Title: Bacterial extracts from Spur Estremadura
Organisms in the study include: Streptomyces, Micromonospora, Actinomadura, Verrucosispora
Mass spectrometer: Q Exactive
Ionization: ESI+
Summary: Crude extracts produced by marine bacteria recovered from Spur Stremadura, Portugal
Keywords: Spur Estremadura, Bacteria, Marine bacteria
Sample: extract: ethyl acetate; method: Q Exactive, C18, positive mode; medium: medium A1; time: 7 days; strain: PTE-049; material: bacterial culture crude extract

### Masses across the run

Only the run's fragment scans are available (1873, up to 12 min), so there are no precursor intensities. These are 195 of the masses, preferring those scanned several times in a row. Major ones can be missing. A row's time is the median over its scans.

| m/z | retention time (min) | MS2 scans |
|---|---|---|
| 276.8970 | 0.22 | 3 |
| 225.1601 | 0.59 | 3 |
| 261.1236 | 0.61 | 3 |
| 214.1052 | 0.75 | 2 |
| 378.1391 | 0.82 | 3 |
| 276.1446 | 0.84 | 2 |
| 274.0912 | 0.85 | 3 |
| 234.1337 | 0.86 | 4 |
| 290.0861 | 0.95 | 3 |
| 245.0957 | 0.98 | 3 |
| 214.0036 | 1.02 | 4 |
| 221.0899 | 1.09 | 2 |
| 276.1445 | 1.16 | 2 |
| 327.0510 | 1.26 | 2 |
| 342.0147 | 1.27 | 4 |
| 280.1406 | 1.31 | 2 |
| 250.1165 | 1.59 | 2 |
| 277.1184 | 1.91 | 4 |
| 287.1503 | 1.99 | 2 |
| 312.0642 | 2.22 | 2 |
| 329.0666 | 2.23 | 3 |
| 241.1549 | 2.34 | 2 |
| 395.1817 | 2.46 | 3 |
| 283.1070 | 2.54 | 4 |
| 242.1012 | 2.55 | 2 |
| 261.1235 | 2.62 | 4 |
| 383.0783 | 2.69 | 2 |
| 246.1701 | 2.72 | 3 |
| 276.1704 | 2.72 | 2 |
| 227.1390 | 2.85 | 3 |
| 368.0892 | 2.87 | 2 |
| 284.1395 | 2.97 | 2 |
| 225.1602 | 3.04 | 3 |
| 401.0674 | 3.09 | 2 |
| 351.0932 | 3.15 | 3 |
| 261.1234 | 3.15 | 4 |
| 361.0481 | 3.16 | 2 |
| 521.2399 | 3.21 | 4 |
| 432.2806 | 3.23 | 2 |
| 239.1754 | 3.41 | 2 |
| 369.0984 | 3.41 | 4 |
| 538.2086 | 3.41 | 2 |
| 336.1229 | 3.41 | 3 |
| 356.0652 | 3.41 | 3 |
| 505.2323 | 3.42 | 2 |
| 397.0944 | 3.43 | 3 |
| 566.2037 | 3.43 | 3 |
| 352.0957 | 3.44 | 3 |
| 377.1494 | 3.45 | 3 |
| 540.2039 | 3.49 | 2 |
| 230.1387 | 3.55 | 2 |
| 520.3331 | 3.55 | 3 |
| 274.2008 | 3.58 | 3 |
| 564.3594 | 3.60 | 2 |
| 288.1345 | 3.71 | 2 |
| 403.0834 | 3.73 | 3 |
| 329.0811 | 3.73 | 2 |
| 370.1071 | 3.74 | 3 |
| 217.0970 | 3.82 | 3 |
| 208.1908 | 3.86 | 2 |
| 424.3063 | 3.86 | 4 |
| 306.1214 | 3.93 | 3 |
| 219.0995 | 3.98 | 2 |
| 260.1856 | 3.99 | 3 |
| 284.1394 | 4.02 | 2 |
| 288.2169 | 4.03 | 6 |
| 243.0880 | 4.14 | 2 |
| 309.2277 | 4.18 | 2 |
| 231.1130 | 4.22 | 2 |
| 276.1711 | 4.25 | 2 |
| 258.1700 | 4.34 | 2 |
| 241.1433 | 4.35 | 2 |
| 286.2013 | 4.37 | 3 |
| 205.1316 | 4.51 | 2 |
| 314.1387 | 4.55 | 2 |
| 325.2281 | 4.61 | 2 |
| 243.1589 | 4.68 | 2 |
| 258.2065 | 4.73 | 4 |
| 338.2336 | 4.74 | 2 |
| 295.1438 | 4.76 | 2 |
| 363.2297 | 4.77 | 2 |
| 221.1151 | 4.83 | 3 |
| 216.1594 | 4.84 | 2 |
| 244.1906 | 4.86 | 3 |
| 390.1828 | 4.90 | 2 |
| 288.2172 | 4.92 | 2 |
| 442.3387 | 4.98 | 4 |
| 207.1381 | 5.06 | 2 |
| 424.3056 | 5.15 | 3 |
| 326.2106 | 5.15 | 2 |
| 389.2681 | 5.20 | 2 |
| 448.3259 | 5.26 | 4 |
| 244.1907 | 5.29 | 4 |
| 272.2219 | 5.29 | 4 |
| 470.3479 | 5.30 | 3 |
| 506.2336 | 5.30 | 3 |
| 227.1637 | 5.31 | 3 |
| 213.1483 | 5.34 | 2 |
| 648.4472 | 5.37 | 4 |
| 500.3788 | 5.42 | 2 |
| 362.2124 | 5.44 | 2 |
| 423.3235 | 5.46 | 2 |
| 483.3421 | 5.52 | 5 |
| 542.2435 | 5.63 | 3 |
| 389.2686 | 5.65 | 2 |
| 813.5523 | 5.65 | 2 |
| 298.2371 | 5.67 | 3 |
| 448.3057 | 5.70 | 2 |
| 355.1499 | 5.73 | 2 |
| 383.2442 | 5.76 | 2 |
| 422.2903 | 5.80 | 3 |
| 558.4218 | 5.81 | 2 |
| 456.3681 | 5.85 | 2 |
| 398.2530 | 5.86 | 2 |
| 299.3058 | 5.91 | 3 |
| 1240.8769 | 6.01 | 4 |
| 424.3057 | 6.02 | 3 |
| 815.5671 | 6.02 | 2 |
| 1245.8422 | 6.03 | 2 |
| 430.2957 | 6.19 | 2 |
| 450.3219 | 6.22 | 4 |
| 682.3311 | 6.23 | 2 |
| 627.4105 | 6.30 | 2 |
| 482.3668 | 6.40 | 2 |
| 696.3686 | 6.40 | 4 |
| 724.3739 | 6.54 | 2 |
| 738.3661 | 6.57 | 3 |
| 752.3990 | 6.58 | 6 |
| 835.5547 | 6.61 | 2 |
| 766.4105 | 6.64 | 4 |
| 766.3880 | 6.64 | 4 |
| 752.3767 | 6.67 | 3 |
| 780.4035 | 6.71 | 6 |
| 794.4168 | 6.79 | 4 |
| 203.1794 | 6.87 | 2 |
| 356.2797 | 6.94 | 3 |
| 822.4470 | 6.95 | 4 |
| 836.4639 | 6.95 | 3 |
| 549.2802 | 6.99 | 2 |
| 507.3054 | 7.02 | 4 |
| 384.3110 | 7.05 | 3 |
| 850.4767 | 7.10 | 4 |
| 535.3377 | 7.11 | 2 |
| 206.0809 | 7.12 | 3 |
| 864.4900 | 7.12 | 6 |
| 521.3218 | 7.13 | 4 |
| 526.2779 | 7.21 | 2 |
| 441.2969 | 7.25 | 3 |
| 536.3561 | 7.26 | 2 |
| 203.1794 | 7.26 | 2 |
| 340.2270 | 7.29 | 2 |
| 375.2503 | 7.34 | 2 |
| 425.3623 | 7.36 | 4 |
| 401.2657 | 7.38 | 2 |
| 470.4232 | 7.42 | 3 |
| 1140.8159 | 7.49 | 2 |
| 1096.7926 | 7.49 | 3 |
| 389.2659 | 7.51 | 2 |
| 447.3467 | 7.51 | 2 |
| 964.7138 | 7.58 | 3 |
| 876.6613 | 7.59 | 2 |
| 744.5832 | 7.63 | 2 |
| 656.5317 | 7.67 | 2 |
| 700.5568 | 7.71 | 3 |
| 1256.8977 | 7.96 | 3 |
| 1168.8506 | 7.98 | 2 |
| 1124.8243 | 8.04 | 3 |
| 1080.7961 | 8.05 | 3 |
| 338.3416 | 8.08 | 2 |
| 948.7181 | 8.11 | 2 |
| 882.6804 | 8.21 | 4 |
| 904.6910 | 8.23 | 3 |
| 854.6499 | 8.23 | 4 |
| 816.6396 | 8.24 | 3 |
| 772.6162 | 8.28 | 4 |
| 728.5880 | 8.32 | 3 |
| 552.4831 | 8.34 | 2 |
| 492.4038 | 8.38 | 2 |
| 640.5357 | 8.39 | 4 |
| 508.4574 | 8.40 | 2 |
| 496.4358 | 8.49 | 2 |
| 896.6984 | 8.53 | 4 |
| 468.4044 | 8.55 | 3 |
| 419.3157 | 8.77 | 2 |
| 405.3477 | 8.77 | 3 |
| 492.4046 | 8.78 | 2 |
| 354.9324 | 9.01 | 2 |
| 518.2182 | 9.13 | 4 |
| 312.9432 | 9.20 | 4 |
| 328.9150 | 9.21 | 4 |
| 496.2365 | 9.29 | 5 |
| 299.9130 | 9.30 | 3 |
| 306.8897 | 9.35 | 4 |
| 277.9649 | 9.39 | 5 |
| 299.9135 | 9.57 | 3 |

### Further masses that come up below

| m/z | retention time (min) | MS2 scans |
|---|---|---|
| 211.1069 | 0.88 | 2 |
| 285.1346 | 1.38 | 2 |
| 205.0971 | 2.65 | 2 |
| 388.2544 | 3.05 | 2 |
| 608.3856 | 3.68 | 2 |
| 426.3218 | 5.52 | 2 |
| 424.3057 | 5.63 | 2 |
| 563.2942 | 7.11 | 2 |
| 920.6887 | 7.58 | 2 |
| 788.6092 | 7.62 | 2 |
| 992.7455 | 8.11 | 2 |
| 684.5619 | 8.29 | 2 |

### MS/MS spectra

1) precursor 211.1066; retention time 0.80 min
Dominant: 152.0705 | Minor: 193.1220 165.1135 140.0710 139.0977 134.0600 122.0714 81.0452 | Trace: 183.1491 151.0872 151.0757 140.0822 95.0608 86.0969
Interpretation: [M+H]+ of C10H14N2O3; best candidate, uncertain: CC(=O)NCc1c(CO)cnc(C)c1O. Estimated probability 0.51.
Ranked candidates for C10H14N2O3 [M+H]+:
  CC(=O)NCc1c(CO)cnc(C)c1O 51%
  something else 49%
Annotated peaks:
  81.0452: C4H5N2+ loss of C6H10O3
  86.0969: C5H12N+ loss of C5H3NO3
  95.0608: C5H7N2+ loss of C5H8O3
  134.0600: C8H8NO+ loss of C2H7NO2
  140.0710: C7H10NO2+ loss of C3H5NO
  152.0705: C8H10NO2+ loss of C2H5NO

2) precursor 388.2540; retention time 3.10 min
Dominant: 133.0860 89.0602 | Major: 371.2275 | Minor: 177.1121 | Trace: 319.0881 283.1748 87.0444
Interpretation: Best structure, with high confidence: Octaethylene glycol, OCCOCCOCCOCCOCCOCCOCCOCCO (C16H34O9, [M+NH4]+). Estimated probability 0.91. Class: Organooxygen compounds.
Ranked candidates for C16H34O9 [M+NH4]+:
  Octaethylene glycol, OCCOCCOCCOCCOCCOCCOCCOCCO 91%
  something else 9%
Annotated peaks:
  87.0444: C4H7O2+
  89.0602: C4H9O2+ (*CCOCCO)
  133.0860: C6H13O3+ (*CCOCCOCCO)
  177.1121: C8H17O4+ (*CCOCCOCCOCCO)
  371.2275: C16H35O9+ loss of NH3

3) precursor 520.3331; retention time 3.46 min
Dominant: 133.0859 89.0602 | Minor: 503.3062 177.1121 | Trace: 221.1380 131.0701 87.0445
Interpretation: C22H46O12, seen as [M+NH4]+. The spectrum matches undecaethylene glycol, OCCOCCOCCOCCOCCOCCOCCOCCOCCOCCOCCO (MSI level 2).
Annotated peaks:
  87.0445: C4H7O2+
  89.0602: C4H9O2+ (*CCOCCO)
  131.0701: C6H11O3+
  133.0859: C6H13O3+ (*CCOCCOCCO)
  177.1121: C8H17O4+ (*CCOCCOCCOCCO)
  221.1380: C10H21O5+ (*CCOCCOCCOCCOCCO)
  503.3062: C22H47O12+ loss of NH3

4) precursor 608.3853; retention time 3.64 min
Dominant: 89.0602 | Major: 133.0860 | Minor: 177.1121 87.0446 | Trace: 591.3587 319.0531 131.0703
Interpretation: [M+NH4]+ of C26H54O14. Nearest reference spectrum HO-PEG13-OH, OCCOCCOCCOCCOCCOCCOCCOCCOCCOCCOCCOCCOCCO; the fit is partial, so an isomer is as likely.
Annotated peaks:
  87.0446: C4H7O2+
  89.0602: C4H9O2+
  133.0860: C6H13O3+
  177.1121: C8H17O4+

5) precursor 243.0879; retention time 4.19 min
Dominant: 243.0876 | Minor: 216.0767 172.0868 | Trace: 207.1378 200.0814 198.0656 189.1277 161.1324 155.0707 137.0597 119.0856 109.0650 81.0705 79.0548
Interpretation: [M+H]+ of C12H10N4O2, probably lumichrome, Cc1cc2nc3[nH]c(=O)[nH]c(=O)c3nc2cc1C. Estimated probability 0.82.
Ranked candidates for C12H10N4O2 [M+H]+:
  lumichrome, Cc1cc2nc3[nH]c(=O)[nH]c(=O)c3nc2cc1C 82%
  8,9-dimethyl-1H-pyrimido[5,4-c]cinnoline-2,4-dione, Cc1cc2nnc3c(=O)[nH]c(=O)[nH]c3c2cc1C 3%
  something else 15%
Annotated peaks:
  79.0548: C6H7+ loss of C6H4N4O2
  119.0856: C9H11+ loss of C3N4O2
  137.0597: C8H9O2+ loss of C4H2N4
  172.0868: C10H10N3+ loss of C2HNO2
  198.0656: C11H8N3O+ loss of CH3NO
  200.0814: C11H10N3O+ loss of HNCO
  216.0767: C11H10N3O2+ loss of HCN
  243.0876: C12H11N4O2+ precursor

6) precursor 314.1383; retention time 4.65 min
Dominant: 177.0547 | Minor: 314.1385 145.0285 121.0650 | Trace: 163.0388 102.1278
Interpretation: Level 2: feruloyltyramine | C18H19NO4 | [M+H]+ | COc1cc(C=CC(=O)NCCc2ccc(O)cc2)ccc1O.
Annotated peaks:
  121.0650: C8H9O+ (*CCc1ccc(O)cc1)
  145.0285: C9H5O2+ loss of C9H15NO2
  177.0547: C10H9O3+ feruloyl acylium
  314.1385: C18H20NO4+ precursor

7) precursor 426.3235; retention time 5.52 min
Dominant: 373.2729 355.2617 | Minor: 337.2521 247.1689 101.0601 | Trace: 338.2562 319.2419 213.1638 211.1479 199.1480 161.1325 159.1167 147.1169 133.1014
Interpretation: cholic acid, C24H40O5, [M+NH4]+, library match (level 2). SMILES CC(CCC(=O)O)C1CCC2C3C(O)CC4CC(O)CCC4(C)C3CC(O)C12C Stereochemistry is not determined.
Annotated peaks:
  101.0601: C5H9O2+ (*C(C)CCC(=O)O)
  133.1014: C10H13+
  147.1169: C11H15+
  159.1167: C12H15+
  161.1325: C12H17+
  199.1480: C15H19+
  211.1479: C16H19+
  213.1638: C16H21+
  337.2521: C24H33O+
  355.2617: C24H35O2+
  373.2729: C24H37O3+ loss of 2 H2O + NH3

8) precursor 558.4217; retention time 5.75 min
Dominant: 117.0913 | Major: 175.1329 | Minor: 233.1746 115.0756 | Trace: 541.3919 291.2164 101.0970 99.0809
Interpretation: [M+NH4]+ of C27H56O10; best candidate, uncertain: PPG (9), CC(O)COC(C)COC(C)COC(C)COC(C)COC(C)COC(C)COC(C)COC(C)CO. Estimated probability 0.67. Class: Organooxygen compounds.
Ranked candidates for C27H56O10 [M+NH4]+:
  PPG (9), CC(O)COC(C)COC(C)COC(C)COC(C)COC(C)COC(C)COC(C)COC(C)CO 67%
  something else 33%
Annotated peaks:
  99.0809: C6H11O+
  101.0970: C6H13O+
  115.0756: C6H11O2+
  117.0913: C6H13O2+
  175.1329: C9H19O3+
  233.1746: C12H25O4+
  291.2164: C15H31O5+

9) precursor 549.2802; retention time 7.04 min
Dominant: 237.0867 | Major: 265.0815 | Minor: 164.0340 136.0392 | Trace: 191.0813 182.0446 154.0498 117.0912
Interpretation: [M+H]+, C28H40N2O9, C(C(=O)OC1C(C)OC(=O)C(NC(=O)c2cccc(NC=O)c2O)C(C)OC(=O)C1CCCCCC)C(C)C, Antimycin A [level 2].
Annotated peaks:
  136.0392: C7H6NO2+ (*c1cccc(NC=O)c1O)
  154.0498: C7H8NO3+
  164.0340: C8H6NO3+ (*C(=O)c1cccc(NC=O)c1O)
  182.0446: C8H8NO4+
  191.0813: C10H11N2O2+
  237.0867: C11H13N2O4+
  265.0815: C12H13N2O5+

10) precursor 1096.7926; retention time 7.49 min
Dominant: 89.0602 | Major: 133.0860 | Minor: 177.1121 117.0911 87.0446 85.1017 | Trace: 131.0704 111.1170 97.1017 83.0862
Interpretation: [M+NH4]+ of C54H110O20; a weak lead is CCCCCCCCCCCCCCCCOCCOCCOCCOCCOCCOCCOCCOCCOCCOCCOCCOCCOCCOCCOCCOCCOCCOCCOCCO or something close to it. Estimated probability 0.51.
Ranked candidates for C54H110O20 [M+NH4]+:
  CCCCCCCCCCCCCCCCOCCOCCOCCOCCOCCOCCOCCOCCOCCOCCOCCOCCOCCOCCOCCOCCOCCOCCOCCO 36%
  something else 64%
Annotated peaks:
  83.0862: C6H11+
  85.1017: C6H13+
  87.0446: C4H7O2+
  89.0602: C4H9O2+
  97.1017: C7H13+
  117.0911: C6H13O2+
  131.0704: C6H11O3+
  133.0860: C6H13O3+
  177.1121: C8H17O4+

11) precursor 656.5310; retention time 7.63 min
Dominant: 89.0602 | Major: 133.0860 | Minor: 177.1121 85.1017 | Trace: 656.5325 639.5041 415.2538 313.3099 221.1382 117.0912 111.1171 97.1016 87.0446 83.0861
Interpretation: [M+NH4]+ of C34H70O10; a weak lead is CCCCCCCCCCCCCCCCOCCOCCOCCOCCOCCOCCOCCOCCOCCO or something close to it. Estimated probability 0.67. Class: Organooxygen compounds.
Annotated peaks:
  83.0861: C6H11+
  85.1017: C6H13+
  87.0446: C4H7O2+
  97.1016: C7H13+
  117.0912: C6H13O2+
  313.3099: C20H41O2+
  639.5041: C34H71O10+ loss of NH3
  656.5325: C34H74NO10+ precursor

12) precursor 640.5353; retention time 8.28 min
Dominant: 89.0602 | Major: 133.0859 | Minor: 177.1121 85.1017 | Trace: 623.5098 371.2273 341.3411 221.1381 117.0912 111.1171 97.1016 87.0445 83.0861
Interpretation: [M+NH4]+ of C34H70O9; a weak lead is CCCCCCCCCCCCCCCCCCOCCOCCOCCOCCOCCOCCOCCOCCO or something close to it. Estimated probability 0.63. Class: Organooxygen compounds.
Annotated peaks:
  83.0861: C6H11+
  85.1017: C6H13+
  87.0445: C4H7O2+
  97.1016: C7H13+
  111.1171: C8H15+
  117.0912: C6H13O2+
  341.3411: C22H45O2+
  371.2273: C16H35O9+
  623.5098: C34H71O9+ loss of NH3

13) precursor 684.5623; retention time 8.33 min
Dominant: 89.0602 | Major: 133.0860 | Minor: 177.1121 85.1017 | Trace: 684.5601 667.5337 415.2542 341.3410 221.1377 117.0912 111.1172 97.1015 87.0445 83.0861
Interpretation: [M+NH4]+ of C36H74O10; a weak lead is CCCCCCCCCCCCCCCCCCOCCOCCOCCOCCOCCOCCOCCOCCOCCO or something close to it. Estimated probability 0.54. Class: Organooxygen compounds.
Annotated peaks:
  83.0861: C6H11+
  85.1017: C6H13+
  87.0445: C4H7O2+
  97.1015: C7H13+
  111.1172: C8H15+
  117.0912: C6H13O2+
  341.3410: C22H45O2+
  667.5337: C36H75O10+ loss of NH3
  684.5601: C36H78NO10+ precursor

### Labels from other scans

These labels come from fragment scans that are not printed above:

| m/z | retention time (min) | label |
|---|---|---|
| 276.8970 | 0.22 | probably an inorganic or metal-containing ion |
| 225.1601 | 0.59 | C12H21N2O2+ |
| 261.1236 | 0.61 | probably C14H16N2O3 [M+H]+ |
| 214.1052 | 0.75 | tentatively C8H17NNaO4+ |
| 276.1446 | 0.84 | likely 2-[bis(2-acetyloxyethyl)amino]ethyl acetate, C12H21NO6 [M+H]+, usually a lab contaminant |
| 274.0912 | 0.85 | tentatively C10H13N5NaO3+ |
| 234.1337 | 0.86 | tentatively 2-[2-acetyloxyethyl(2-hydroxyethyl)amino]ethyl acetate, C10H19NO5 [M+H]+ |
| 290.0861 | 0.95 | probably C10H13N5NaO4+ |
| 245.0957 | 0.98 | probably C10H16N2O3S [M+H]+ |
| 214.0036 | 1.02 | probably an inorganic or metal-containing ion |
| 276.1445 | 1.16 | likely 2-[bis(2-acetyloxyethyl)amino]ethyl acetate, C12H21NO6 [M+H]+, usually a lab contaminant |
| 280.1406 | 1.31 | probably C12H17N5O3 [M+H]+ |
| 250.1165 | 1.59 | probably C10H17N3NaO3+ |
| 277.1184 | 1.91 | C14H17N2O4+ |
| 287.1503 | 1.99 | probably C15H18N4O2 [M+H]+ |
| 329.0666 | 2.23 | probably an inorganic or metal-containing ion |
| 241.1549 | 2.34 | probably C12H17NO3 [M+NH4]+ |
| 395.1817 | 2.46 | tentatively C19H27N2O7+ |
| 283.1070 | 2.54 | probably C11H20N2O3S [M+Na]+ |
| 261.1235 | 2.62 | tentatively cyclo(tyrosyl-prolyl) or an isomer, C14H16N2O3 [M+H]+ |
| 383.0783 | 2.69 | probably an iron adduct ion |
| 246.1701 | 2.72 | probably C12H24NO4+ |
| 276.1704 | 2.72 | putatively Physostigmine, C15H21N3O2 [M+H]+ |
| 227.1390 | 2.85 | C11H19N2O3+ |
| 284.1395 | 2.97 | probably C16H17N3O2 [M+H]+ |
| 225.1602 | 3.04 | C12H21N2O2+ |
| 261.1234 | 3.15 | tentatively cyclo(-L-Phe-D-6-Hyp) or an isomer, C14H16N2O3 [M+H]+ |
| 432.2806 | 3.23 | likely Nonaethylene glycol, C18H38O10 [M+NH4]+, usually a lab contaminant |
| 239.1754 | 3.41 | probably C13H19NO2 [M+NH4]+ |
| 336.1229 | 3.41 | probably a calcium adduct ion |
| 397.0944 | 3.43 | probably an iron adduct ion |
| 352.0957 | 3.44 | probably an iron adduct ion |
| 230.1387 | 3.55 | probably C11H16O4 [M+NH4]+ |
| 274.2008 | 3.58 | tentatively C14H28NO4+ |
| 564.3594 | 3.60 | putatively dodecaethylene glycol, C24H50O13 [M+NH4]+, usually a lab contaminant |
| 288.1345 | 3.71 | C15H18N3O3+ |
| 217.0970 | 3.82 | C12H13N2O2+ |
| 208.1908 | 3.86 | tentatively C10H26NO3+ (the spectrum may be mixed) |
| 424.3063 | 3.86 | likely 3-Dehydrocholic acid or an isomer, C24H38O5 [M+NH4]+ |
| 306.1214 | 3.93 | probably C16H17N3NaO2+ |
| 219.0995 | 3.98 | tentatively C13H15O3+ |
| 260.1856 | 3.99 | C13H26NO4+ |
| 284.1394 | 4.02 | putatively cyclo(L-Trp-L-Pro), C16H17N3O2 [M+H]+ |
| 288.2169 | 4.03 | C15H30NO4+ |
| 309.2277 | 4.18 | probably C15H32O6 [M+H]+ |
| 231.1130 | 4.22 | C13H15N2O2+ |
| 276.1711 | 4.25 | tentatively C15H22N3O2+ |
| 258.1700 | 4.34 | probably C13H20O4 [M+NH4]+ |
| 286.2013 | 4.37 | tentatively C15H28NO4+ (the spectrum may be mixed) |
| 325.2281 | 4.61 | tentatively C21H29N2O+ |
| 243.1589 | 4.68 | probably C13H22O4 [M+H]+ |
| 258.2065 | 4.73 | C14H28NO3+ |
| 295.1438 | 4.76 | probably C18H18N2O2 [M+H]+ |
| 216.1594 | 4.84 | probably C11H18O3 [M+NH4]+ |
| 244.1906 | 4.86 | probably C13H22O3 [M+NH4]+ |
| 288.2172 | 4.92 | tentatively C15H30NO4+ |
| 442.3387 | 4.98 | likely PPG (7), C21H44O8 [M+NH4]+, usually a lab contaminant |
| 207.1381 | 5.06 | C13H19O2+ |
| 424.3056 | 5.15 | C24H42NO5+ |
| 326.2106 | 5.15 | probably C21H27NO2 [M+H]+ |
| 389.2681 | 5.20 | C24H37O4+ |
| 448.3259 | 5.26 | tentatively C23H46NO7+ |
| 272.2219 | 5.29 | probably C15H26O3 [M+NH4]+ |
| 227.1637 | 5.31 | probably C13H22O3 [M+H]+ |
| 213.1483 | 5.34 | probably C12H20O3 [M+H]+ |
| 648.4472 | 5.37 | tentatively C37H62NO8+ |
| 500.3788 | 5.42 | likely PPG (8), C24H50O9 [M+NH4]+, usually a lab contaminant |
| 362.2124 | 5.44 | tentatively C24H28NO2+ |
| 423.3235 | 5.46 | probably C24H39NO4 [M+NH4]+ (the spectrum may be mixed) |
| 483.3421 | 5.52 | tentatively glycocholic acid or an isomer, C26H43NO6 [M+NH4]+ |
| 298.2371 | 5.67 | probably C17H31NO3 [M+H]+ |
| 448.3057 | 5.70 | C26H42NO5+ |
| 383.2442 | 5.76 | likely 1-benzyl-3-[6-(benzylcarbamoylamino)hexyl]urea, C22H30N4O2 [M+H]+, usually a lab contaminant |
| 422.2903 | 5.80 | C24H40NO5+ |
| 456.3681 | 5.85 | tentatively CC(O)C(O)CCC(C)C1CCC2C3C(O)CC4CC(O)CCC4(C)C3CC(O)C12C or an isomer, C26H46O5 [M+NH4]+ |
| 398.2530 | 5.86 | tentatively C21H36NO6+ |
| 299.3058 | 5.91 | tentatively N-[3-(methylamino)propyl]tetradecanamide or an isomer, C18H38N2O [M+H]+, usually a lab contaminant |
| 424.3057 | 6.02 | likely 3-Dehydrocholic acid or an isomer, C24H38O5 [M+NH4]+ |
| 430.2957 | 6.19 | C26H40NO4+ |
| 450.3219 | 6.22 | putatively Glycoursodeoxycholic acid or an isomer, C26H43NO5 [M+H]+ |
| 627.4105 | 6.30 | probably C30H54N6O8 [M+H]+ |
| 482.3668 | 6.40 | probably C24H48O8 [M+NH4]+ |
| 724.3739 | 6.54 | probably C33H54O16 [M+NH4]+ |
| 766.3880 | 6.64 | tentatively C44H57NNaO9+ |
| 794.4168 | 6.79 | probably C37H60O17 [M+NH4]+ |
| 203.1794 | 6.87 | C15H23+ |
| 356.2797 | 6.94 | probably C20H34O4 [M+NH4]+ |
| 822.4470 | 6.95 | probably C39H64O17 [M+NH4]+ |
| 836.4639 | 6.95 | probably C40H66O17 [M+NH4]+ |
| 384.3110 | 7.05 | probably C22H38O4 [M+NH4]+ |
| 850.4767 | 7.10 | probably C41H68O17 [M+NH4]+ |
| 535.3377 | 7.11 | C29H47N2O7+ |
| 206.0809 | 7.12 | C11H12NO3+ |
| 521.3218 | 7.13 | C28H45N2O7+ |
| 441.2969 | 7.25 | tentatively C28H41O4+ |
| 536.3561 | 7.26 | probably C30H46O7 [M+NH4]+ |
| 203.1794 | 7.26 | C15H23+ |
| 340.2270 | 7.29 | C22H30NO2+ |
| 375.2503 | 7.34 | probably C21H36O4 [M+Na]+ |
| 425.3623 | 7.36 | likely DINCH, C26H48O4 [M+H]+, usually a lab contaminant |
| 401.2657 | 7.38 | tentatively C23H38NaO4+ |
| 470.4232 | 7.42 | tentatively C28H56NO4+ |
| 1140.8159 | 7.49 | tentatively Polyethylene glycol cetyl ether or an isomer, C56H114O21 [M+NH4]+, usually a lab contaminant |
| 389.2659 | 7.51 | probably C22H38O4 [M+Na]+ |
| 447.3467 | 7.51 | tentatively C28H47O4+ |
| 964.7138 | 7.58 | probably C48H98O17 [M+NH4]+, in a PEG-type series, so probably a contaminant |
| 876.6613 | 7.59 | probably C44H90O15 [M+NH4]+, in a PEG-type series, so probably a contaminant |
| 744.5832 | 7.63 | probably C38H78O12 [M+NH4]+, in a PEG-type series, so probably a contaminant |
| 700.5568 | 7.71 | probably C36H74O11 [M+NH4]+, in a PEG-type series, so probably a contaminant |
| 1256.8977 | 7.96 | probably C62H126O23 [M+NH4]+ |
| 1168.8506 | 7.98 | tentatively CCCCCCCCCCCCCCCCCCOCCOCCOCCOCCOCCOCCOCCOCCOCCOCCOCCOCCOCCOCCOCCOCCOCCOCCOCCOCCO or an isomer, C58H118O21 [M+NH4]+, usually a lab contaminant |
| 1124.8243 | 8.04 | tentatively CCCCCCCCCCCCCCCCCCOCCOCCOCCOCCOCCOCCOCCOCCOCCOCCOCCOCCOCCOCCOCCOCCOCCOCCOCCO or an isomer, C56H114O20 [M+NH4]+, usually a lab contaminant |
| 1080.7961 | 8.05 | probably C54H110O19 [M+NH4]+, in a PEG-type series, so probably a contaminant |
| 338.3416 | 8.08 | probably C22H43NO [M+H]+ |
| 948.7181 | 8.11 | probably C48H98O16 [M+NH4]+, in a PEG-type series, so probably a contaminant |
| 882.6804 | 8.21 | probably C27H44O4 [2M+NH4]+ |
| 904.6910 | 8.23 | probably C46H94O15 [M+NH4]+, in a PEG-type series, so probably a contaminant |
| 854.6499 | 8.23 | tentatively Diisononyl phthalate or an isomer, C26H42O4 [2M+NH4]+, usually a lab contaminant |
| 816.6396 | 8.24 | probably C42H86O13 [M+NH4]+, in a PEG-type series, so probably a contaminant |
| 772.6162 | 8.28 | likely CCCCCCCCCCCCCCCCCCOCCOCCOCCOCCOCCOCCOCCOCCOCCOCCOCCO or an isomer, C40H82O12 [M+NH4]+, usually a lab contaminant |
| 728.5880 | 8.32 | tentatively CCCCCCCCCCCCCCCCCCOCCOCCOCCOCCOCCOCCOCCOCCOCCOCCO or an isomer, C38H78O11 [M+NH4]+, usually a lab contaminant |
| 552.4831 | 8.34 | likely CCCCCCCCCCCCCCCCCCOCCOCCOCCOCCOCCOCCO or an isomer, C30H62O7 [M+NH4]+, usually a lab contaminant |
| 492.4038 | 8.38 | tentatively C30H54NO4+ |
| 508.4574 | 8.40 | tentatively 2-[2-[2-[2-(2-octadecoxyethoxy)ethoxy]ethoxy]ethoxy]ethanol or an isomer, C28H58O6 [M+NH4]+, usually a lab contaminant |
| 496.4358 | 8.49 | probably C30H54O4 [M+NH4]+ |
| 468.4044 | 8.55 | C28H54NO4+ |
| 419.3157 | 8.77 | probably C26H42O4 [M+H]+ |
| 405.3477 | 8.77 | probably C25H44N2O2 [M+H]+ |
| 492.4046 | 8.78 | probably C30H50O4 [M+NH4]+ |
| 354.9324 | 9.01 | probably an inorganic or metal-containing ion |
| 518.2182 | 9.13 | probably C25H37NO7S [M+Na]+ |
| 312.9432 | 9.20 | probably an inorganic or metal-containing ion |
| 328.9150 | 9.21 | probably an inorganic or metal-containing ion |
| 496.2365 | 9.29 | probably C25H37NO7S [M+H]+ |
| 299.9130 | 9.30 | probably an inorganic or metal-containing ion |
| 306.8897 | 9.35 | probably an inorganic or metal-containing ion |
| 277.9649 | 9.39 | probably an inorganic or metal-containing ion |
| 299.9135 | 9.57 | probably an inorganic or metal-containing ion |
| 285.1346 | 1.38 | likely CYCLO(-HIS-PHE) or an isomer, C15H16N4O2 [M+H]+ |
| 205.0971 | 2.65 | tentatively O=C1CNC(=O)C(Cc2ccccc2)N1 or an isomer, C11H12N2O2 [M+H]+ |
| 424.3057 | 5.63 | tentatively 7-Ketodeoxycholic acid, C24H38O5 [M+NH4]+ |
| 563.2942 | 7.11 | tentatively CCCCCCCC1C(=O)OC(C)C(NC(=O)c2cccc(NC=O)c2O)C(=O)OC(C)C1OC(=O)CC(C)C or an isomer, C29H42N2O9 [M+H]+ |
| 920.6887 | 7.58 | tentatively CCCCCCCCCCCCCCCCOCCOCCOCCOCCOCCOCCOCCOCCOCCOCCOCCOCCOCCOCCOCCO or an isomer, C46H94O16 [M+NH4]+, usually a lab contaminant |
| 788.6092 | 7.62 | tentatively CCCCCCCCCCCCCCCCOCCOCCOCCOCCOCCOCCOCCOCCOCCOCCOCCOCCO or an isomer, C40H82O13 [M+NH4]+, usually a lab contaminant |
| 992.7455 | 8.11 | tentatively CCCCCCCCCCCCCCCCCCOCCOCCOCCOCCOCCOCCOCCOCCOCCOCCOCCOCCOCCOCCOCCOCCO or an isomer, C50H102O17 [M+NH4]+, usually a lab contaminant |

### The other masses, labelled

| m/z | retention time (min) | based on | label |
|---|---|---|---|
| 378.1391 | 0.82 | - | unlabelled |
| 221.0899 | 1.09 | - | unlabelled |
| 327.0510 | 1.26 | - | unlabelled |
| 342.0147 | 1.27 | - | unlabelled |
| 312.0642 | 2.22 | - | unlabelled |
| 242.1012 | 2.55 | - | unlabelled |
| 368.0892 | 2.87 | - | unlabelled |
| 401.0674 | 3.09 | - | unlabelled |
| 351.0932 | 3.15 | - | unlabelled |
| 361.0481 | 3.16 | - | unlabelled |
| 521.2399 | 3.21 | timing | probably [2M+H]+ of the molecule that gives 261.1234 (tentatively cyclo(-L-Phe-D-6-Hyp) or an isomer) |
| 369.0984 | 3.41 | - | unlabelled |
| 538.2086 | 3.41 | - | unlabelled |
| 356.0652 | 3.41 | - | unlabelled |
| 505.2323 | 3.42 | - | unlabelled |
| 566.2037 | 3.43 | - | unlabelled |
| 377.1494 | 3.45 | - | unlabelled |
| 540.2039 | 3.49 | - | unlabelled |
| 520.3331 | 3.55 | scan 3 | putatively undecaethylene glycol, C22H46O12 [M+NH4]+, usually a lab contaminant |
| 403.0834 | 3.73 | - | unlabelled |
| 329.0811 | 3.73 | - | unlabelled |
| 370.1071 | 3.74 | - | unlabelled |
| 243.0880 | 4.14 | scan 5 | likely lumichrome, C12H10N4O2 [M+H]+ |
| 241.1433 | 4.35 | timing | probably [M+H]+ of the molecule that gives 258.1700 (C13H20O4) |
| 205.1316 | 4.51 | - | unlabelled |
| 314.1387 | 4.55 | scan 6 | putatively feruloyltyramine, C18H19NO4 [M+H]+ |
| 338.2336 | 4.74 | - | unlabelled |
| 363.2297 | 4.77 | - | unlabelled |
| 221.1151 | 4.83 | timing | probably [M+Na]+ of the molecule that gives 216.1594 (C11H18O3) |
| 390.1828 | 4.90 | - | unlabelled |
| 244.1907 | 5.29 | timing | probably [M+NH4]+ of the molecule that gives 227.1637 (C13H22O3) |
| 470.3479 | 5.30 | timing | probably [2M+NH4]+ of the molecule that gives 227.1637 (C13H22O3) |
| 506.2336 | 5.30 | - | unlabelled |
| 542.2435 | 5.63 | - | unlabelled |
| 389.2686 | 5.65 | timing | probably [M+H-H2O]+ of the molecule that gives 424.3057 (tentatively 7-Ketodeoxycholic acid) |
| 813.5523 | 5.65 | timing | probably [2M+H]+ of the molecule that gives 424.3057 (tentatively 7-Ketodeoxycholic acid) |
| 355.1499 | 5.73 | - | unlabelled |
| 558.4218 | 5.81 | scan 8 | tentatively PPG (9), C27H56O10 [M+NH4]+, usually a lab contaminant |
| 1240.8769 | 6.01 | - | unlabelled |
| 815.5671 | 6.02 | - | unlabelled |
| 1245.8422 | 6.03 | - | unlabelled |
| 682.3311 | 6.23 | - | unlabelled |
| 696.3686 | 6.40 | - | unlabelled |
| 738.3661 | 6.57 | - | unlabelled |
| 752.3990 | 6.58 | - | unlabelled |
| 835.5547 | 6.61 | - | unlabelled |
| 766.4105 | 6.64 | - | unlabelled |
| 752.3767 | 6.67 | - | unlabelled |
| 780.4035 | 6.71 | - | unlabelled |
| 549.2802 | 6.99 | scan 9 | putatively Antimycin A, C28H40N2O9 [M+H]+ |
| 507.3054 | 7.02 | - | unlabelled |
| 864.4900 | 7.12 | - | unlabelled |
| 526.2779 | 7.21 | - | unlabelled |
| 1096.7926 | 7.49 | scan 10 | tentatively CCCCCCCCCCCCCCCCOCCOCCOCCOCCOCCOCCOCCOCCOCCOCCOCCOCCOCCOCCOCCOCCOCCOCCOCCO or an isomer, C54H110O20 [M+NH4]+, usually a lab contaminant |
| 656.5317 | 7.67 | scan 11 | tentatively CCCCCCCCCCCCCCCCOCCOCCOCCOCCOCCOCCOCCOCCOCCO or an isomer, C34H70O10 [M+NH4]+, usually a lab contaminant |
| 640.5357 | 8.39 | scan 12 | tentatively CCCCCCCCCCCCCCCCCCOCCOCCOCCOCCOCCOCCOCCOCCO or an isomer, C34H70O9 [M+NH4]+, usually a lab contaminant |
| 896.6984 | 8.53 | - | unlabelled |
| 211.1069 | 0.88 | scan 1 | tentatively CC(=O)NCc1c(CO)cnc(C)c1O, C10H14N2O3 [M+H]+ |
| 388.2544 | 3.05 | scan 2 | Octaethylene glycol, C16H34O9 [M+NH4]+, usually a lab contaminant |
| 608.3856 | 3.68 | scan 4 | tentatively HO-PEG13-OH or an isomer, C26H54O14 [M+NH4]+, usually a lab contaminant |
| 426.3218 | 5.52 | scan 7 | putatively cholic acid, C24H40O5 [M+NH4]+ |
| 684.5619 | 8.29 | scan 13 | tentatively CCCCCCCCCCCCCCCCCCOCCOCCOCCOCCOCCOCCOCCOCCOCCO or an isomer, C36H74O10 [M+NH4]+, usually a lab contaminant |

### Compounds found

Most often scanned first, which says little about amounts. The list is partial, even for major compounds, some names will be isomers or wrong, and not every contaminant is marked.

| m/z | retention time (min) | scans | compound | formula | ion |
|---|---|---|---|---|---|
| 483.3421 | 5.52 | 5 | tentatively glycocholic acid or an isomer | C26H43NO6 | [M+NH4]+ |
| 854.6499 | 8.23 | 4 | tentatively Diisononyl phthalate or an isomer, usually a lab contaminant | C26H42O4 | [2M+NH4]+ |
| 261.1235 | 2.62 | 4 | tentatively cyclo(tyrosyl-prolyl) or an isomer | C14H16N2O3 | [M+H]+ |
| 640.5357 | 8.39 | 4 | tentatively CCCCCCCCCCCCCCCCCCOCCOCCOCCOCCOCCOCCOCCOCCO or an isomer, usually a lab contaminant | C34H70O9 | [M+NH4]+ |
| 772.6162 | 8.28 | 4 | likely CCCCCCCCCCCCCCCCCCOCCOCCOCCOCCOCCOCCOCCOCCOCCOCCOCCO or an isomer, usually a lab contaminant | C40H82O12 | [M+NH4]+ |
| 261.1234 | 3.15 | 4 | tentatively cyclo(-L-Phe-D-6-Hyp) or an isomer | C14H16N2O3 | [M+H]+ |
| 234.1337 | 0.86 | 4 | tentatively 2-[2-acetyloxyethyl(2-hydroxyethyl)amino]ethyl acetate | C10H19NO5 | [M+H]+ |
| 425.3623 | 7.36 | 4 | likely DINCH, usually a lab contaminant | C26H48O4 | [M+H]+ |
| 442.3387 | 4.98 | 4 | likely PPG (7), usually a lab contaminant | C21H44O8 | [M+NH4]+ |
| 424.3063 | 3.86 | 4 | likely 3-Dehydrocholic acid or an isomer | C24H38O5 | [M+NH4]+ |
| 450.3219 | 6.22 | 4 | putatively Glycoursodeoxycholic acid or an isomer | C26H43NO5 | [M+H]+ |
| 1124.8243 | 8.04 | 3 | tentatively CCCCCCCCCCCCCCCCCCOCCOCCOCCOCCOCCOCCOCCOCCOCCOCCOCCOCCOCCOCCOCCOCCOCCOCCOCCO or an isomer, usually a lab contaminant | C56H114O20 | [M+NH4]+ |
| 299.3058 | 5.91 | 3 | tentatively N-[3-(methylamino)propyl]tetradecanamide or an isomer, usually a lab contaminant | C18H38N2O | [M+H]+ |
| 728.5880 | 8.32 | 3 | tentatively CCCCCCCCCCCCCCCCCCOCCOCCOCCOCCOCCOCCOCCOCCOCCOCCO or an isomer, usually a lab contaminant | C38H78O11 | [M+NH4]+ |
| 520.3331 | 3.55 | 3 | putatively undecaethylene glycol, usually a lab contaminant | C22H46O12 | [M+NH4]+ |
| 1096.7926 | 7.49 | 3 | tentatively CCCCCCCCCCCCCCCCOCCOCCOCCOCCOCCOCCOCCOCCOCCOCCOCCOCCOCCOCCOCCOCCOCCOCCOCCO or an isomer, usually a lab contaminant | C54H110O20 | [M+NH4]+ |
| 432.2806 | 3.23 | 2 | likely Nonaethylene glycol, usually a lab contaminant | C18H38O10 | [M+NH4]+ |
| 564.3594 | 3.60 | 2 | putatively dodecaethylene glycol, usually a lab contaminant | C24H50O13 | [M+NH4]+ |
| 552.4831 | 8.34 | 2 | likely CCCCCCCCCCCCCCCCCCOCCOCCOCCOCCOCCOCCO or an isomer, usually a lab contaminant | C30H62O7 | [M+NH4]+ |
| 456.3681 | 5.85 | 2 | tentatively CC(O)C(O)CCC(C)C1CCC2C3C(O)CC4CC(O)CCC4(C)C3CC(O)C12C or an isomer | C26H46O5 | [M+NH4]+ |
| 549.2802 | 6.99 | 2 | putatively Antimycin A | C28H40N2O9 | [M+H]+ |
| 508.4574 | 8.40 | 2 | tentatively 2-[2-[2-[2-(2-octadecoxyethoxy)ethoxy]ethoxy]ethoxy]ethanol or an isomer, usually a lab contaminant | C28H58O6 | [M+NH4]+ |
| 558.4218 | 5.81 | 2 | tentatively PPG (9), usually a lab contaminant | C27H56O10 | [M+NH4]+ |
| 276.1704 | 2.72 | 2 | putatively Physostigmine | C15H21N3O2 | [M+H]+ |
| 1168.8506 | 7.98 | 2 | tentatively CCCCCCCCCCCCCCCCCCOCCOCCOCCOCCOCCOCCOCCOCCOCCOCCOCCOCCOCCOCCOCCOCCOCCOCCOCCOCCO or an isomer, usually a lab contaminant | C58H118O21 | [M+NH4]+ |
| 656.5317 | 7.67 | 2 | tentatively CCCCCCCCCCCCCCCCOCCOCCOCCOCCOCCOCCOCCOCCOCCO or an isomer, usually a lab contaminant | C34H70O10 | [M+NH4]+ |
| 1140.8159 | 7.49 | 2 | tentatively Polyethylene glycol cetyl ether or an isomer, usually a lab contaminant | C56H114O21 | [M+NH4]+ |
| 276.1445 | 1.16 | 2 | likely 2-[bis(2-acetyloxyethyl)amino]ethyl acetate, usually a lab contaminant | C12H21NO6 | [M+H]+ |
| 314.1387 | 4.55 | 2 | putatively feruloyltyramine | C18H19NO4 | [M+H]+ |
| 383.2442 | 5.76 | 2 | likely 1-benzyl-3-[6-(benzylcarbamoylamino)hexyl]urea, usually a lab contaminant | C22H30N4O2 | [M+H]+ |
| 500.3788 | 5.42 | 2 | likely PPG (8), usually a lab contaminant | C24H50O9 | [M+NH4]+ |
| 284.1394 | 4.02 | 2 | putatively cyclo(L-Trp-L-Pro) | C16H17N3O2 | [M+H]+ |
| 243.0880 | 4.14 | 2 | likely lumichrome | C12H10N4O2 | [M+H]+ |
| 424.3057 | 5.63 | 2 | tentatively 7-Ketodeoxycholic acid | C24H38O5 | [M+NH4]+ |
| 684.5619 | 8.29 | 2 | tentatively CCCCCCCCCCCCCCCCCCOCCOCCOCCOCCOCCOCCOCCOCCOCCO or an isomer, usually a lab contaminant | C36H74O10 | [M+NH4]+ |
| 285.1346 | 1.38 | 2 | likely CYCLO(-HIS-PHE) or an isomer | C15H16N4O2 | [M+H]+ |
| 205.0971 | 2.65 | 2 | tentatively O=C1CNC(=O)C(Cc2ccccc2)N1 or an isomer | C11H12N2O2 | [M+H]+ |
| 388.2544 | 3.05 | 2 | Octaethylene glycol, usually a lab contaminant | C16H34O9 | [M+NH4]+ |
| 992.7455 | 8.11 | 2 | tentatively CCCCCCCCCCCCCCCCCCOCCOCCOCCOCCOCCOCCOCCOCCOCCOCCOCCOCCOCCOCCOCCOCCO or an isomer, usually a lab contaminant | C50H102O17 | [M+NH4]+ |
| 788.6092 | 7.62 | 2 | tentatively CCCCCCCCCCCCCCCCOCCOCCOCCOCCOCCOCCOCCOCCOCCOCCOCCOCCO or an isomer, usually a lab contaminant | C40H82O13 | [M+NH4]+ |
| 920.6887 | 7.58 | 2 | tentatively CCCCCCCCCCCCCCCCOCCOCCOCCOCCOCCOCCOCCOCCOCCOCCOCCOCCOCCOCCOCCO or an isomer, usually a lab contaminant | C46H94O16 | [M+NH4]+ |
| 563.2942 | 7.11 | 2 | tentatively CCCCCCCC1C(=O)OC(C)C(NC(=O)c2cccc(NC=O)c2O)C(=O)OC(C)C1OC(=O)CC(C)C or an isomer | C29H42N2O9 | [M+H]+ |
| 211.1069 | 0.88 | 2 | tentatively CC(=O)NCc1c(CO)cnc(C)c1O | C10H14N2O3 | [M+H]+ |
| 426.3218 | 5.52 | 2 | putatively cholic acid | C24H40O5 | [M+NH4]+ |
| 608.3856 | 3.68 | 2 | tentatively HO-PEG13-OH or an isomer, usually a lab contaminant | C26H54O14 | [M+NH4]+ |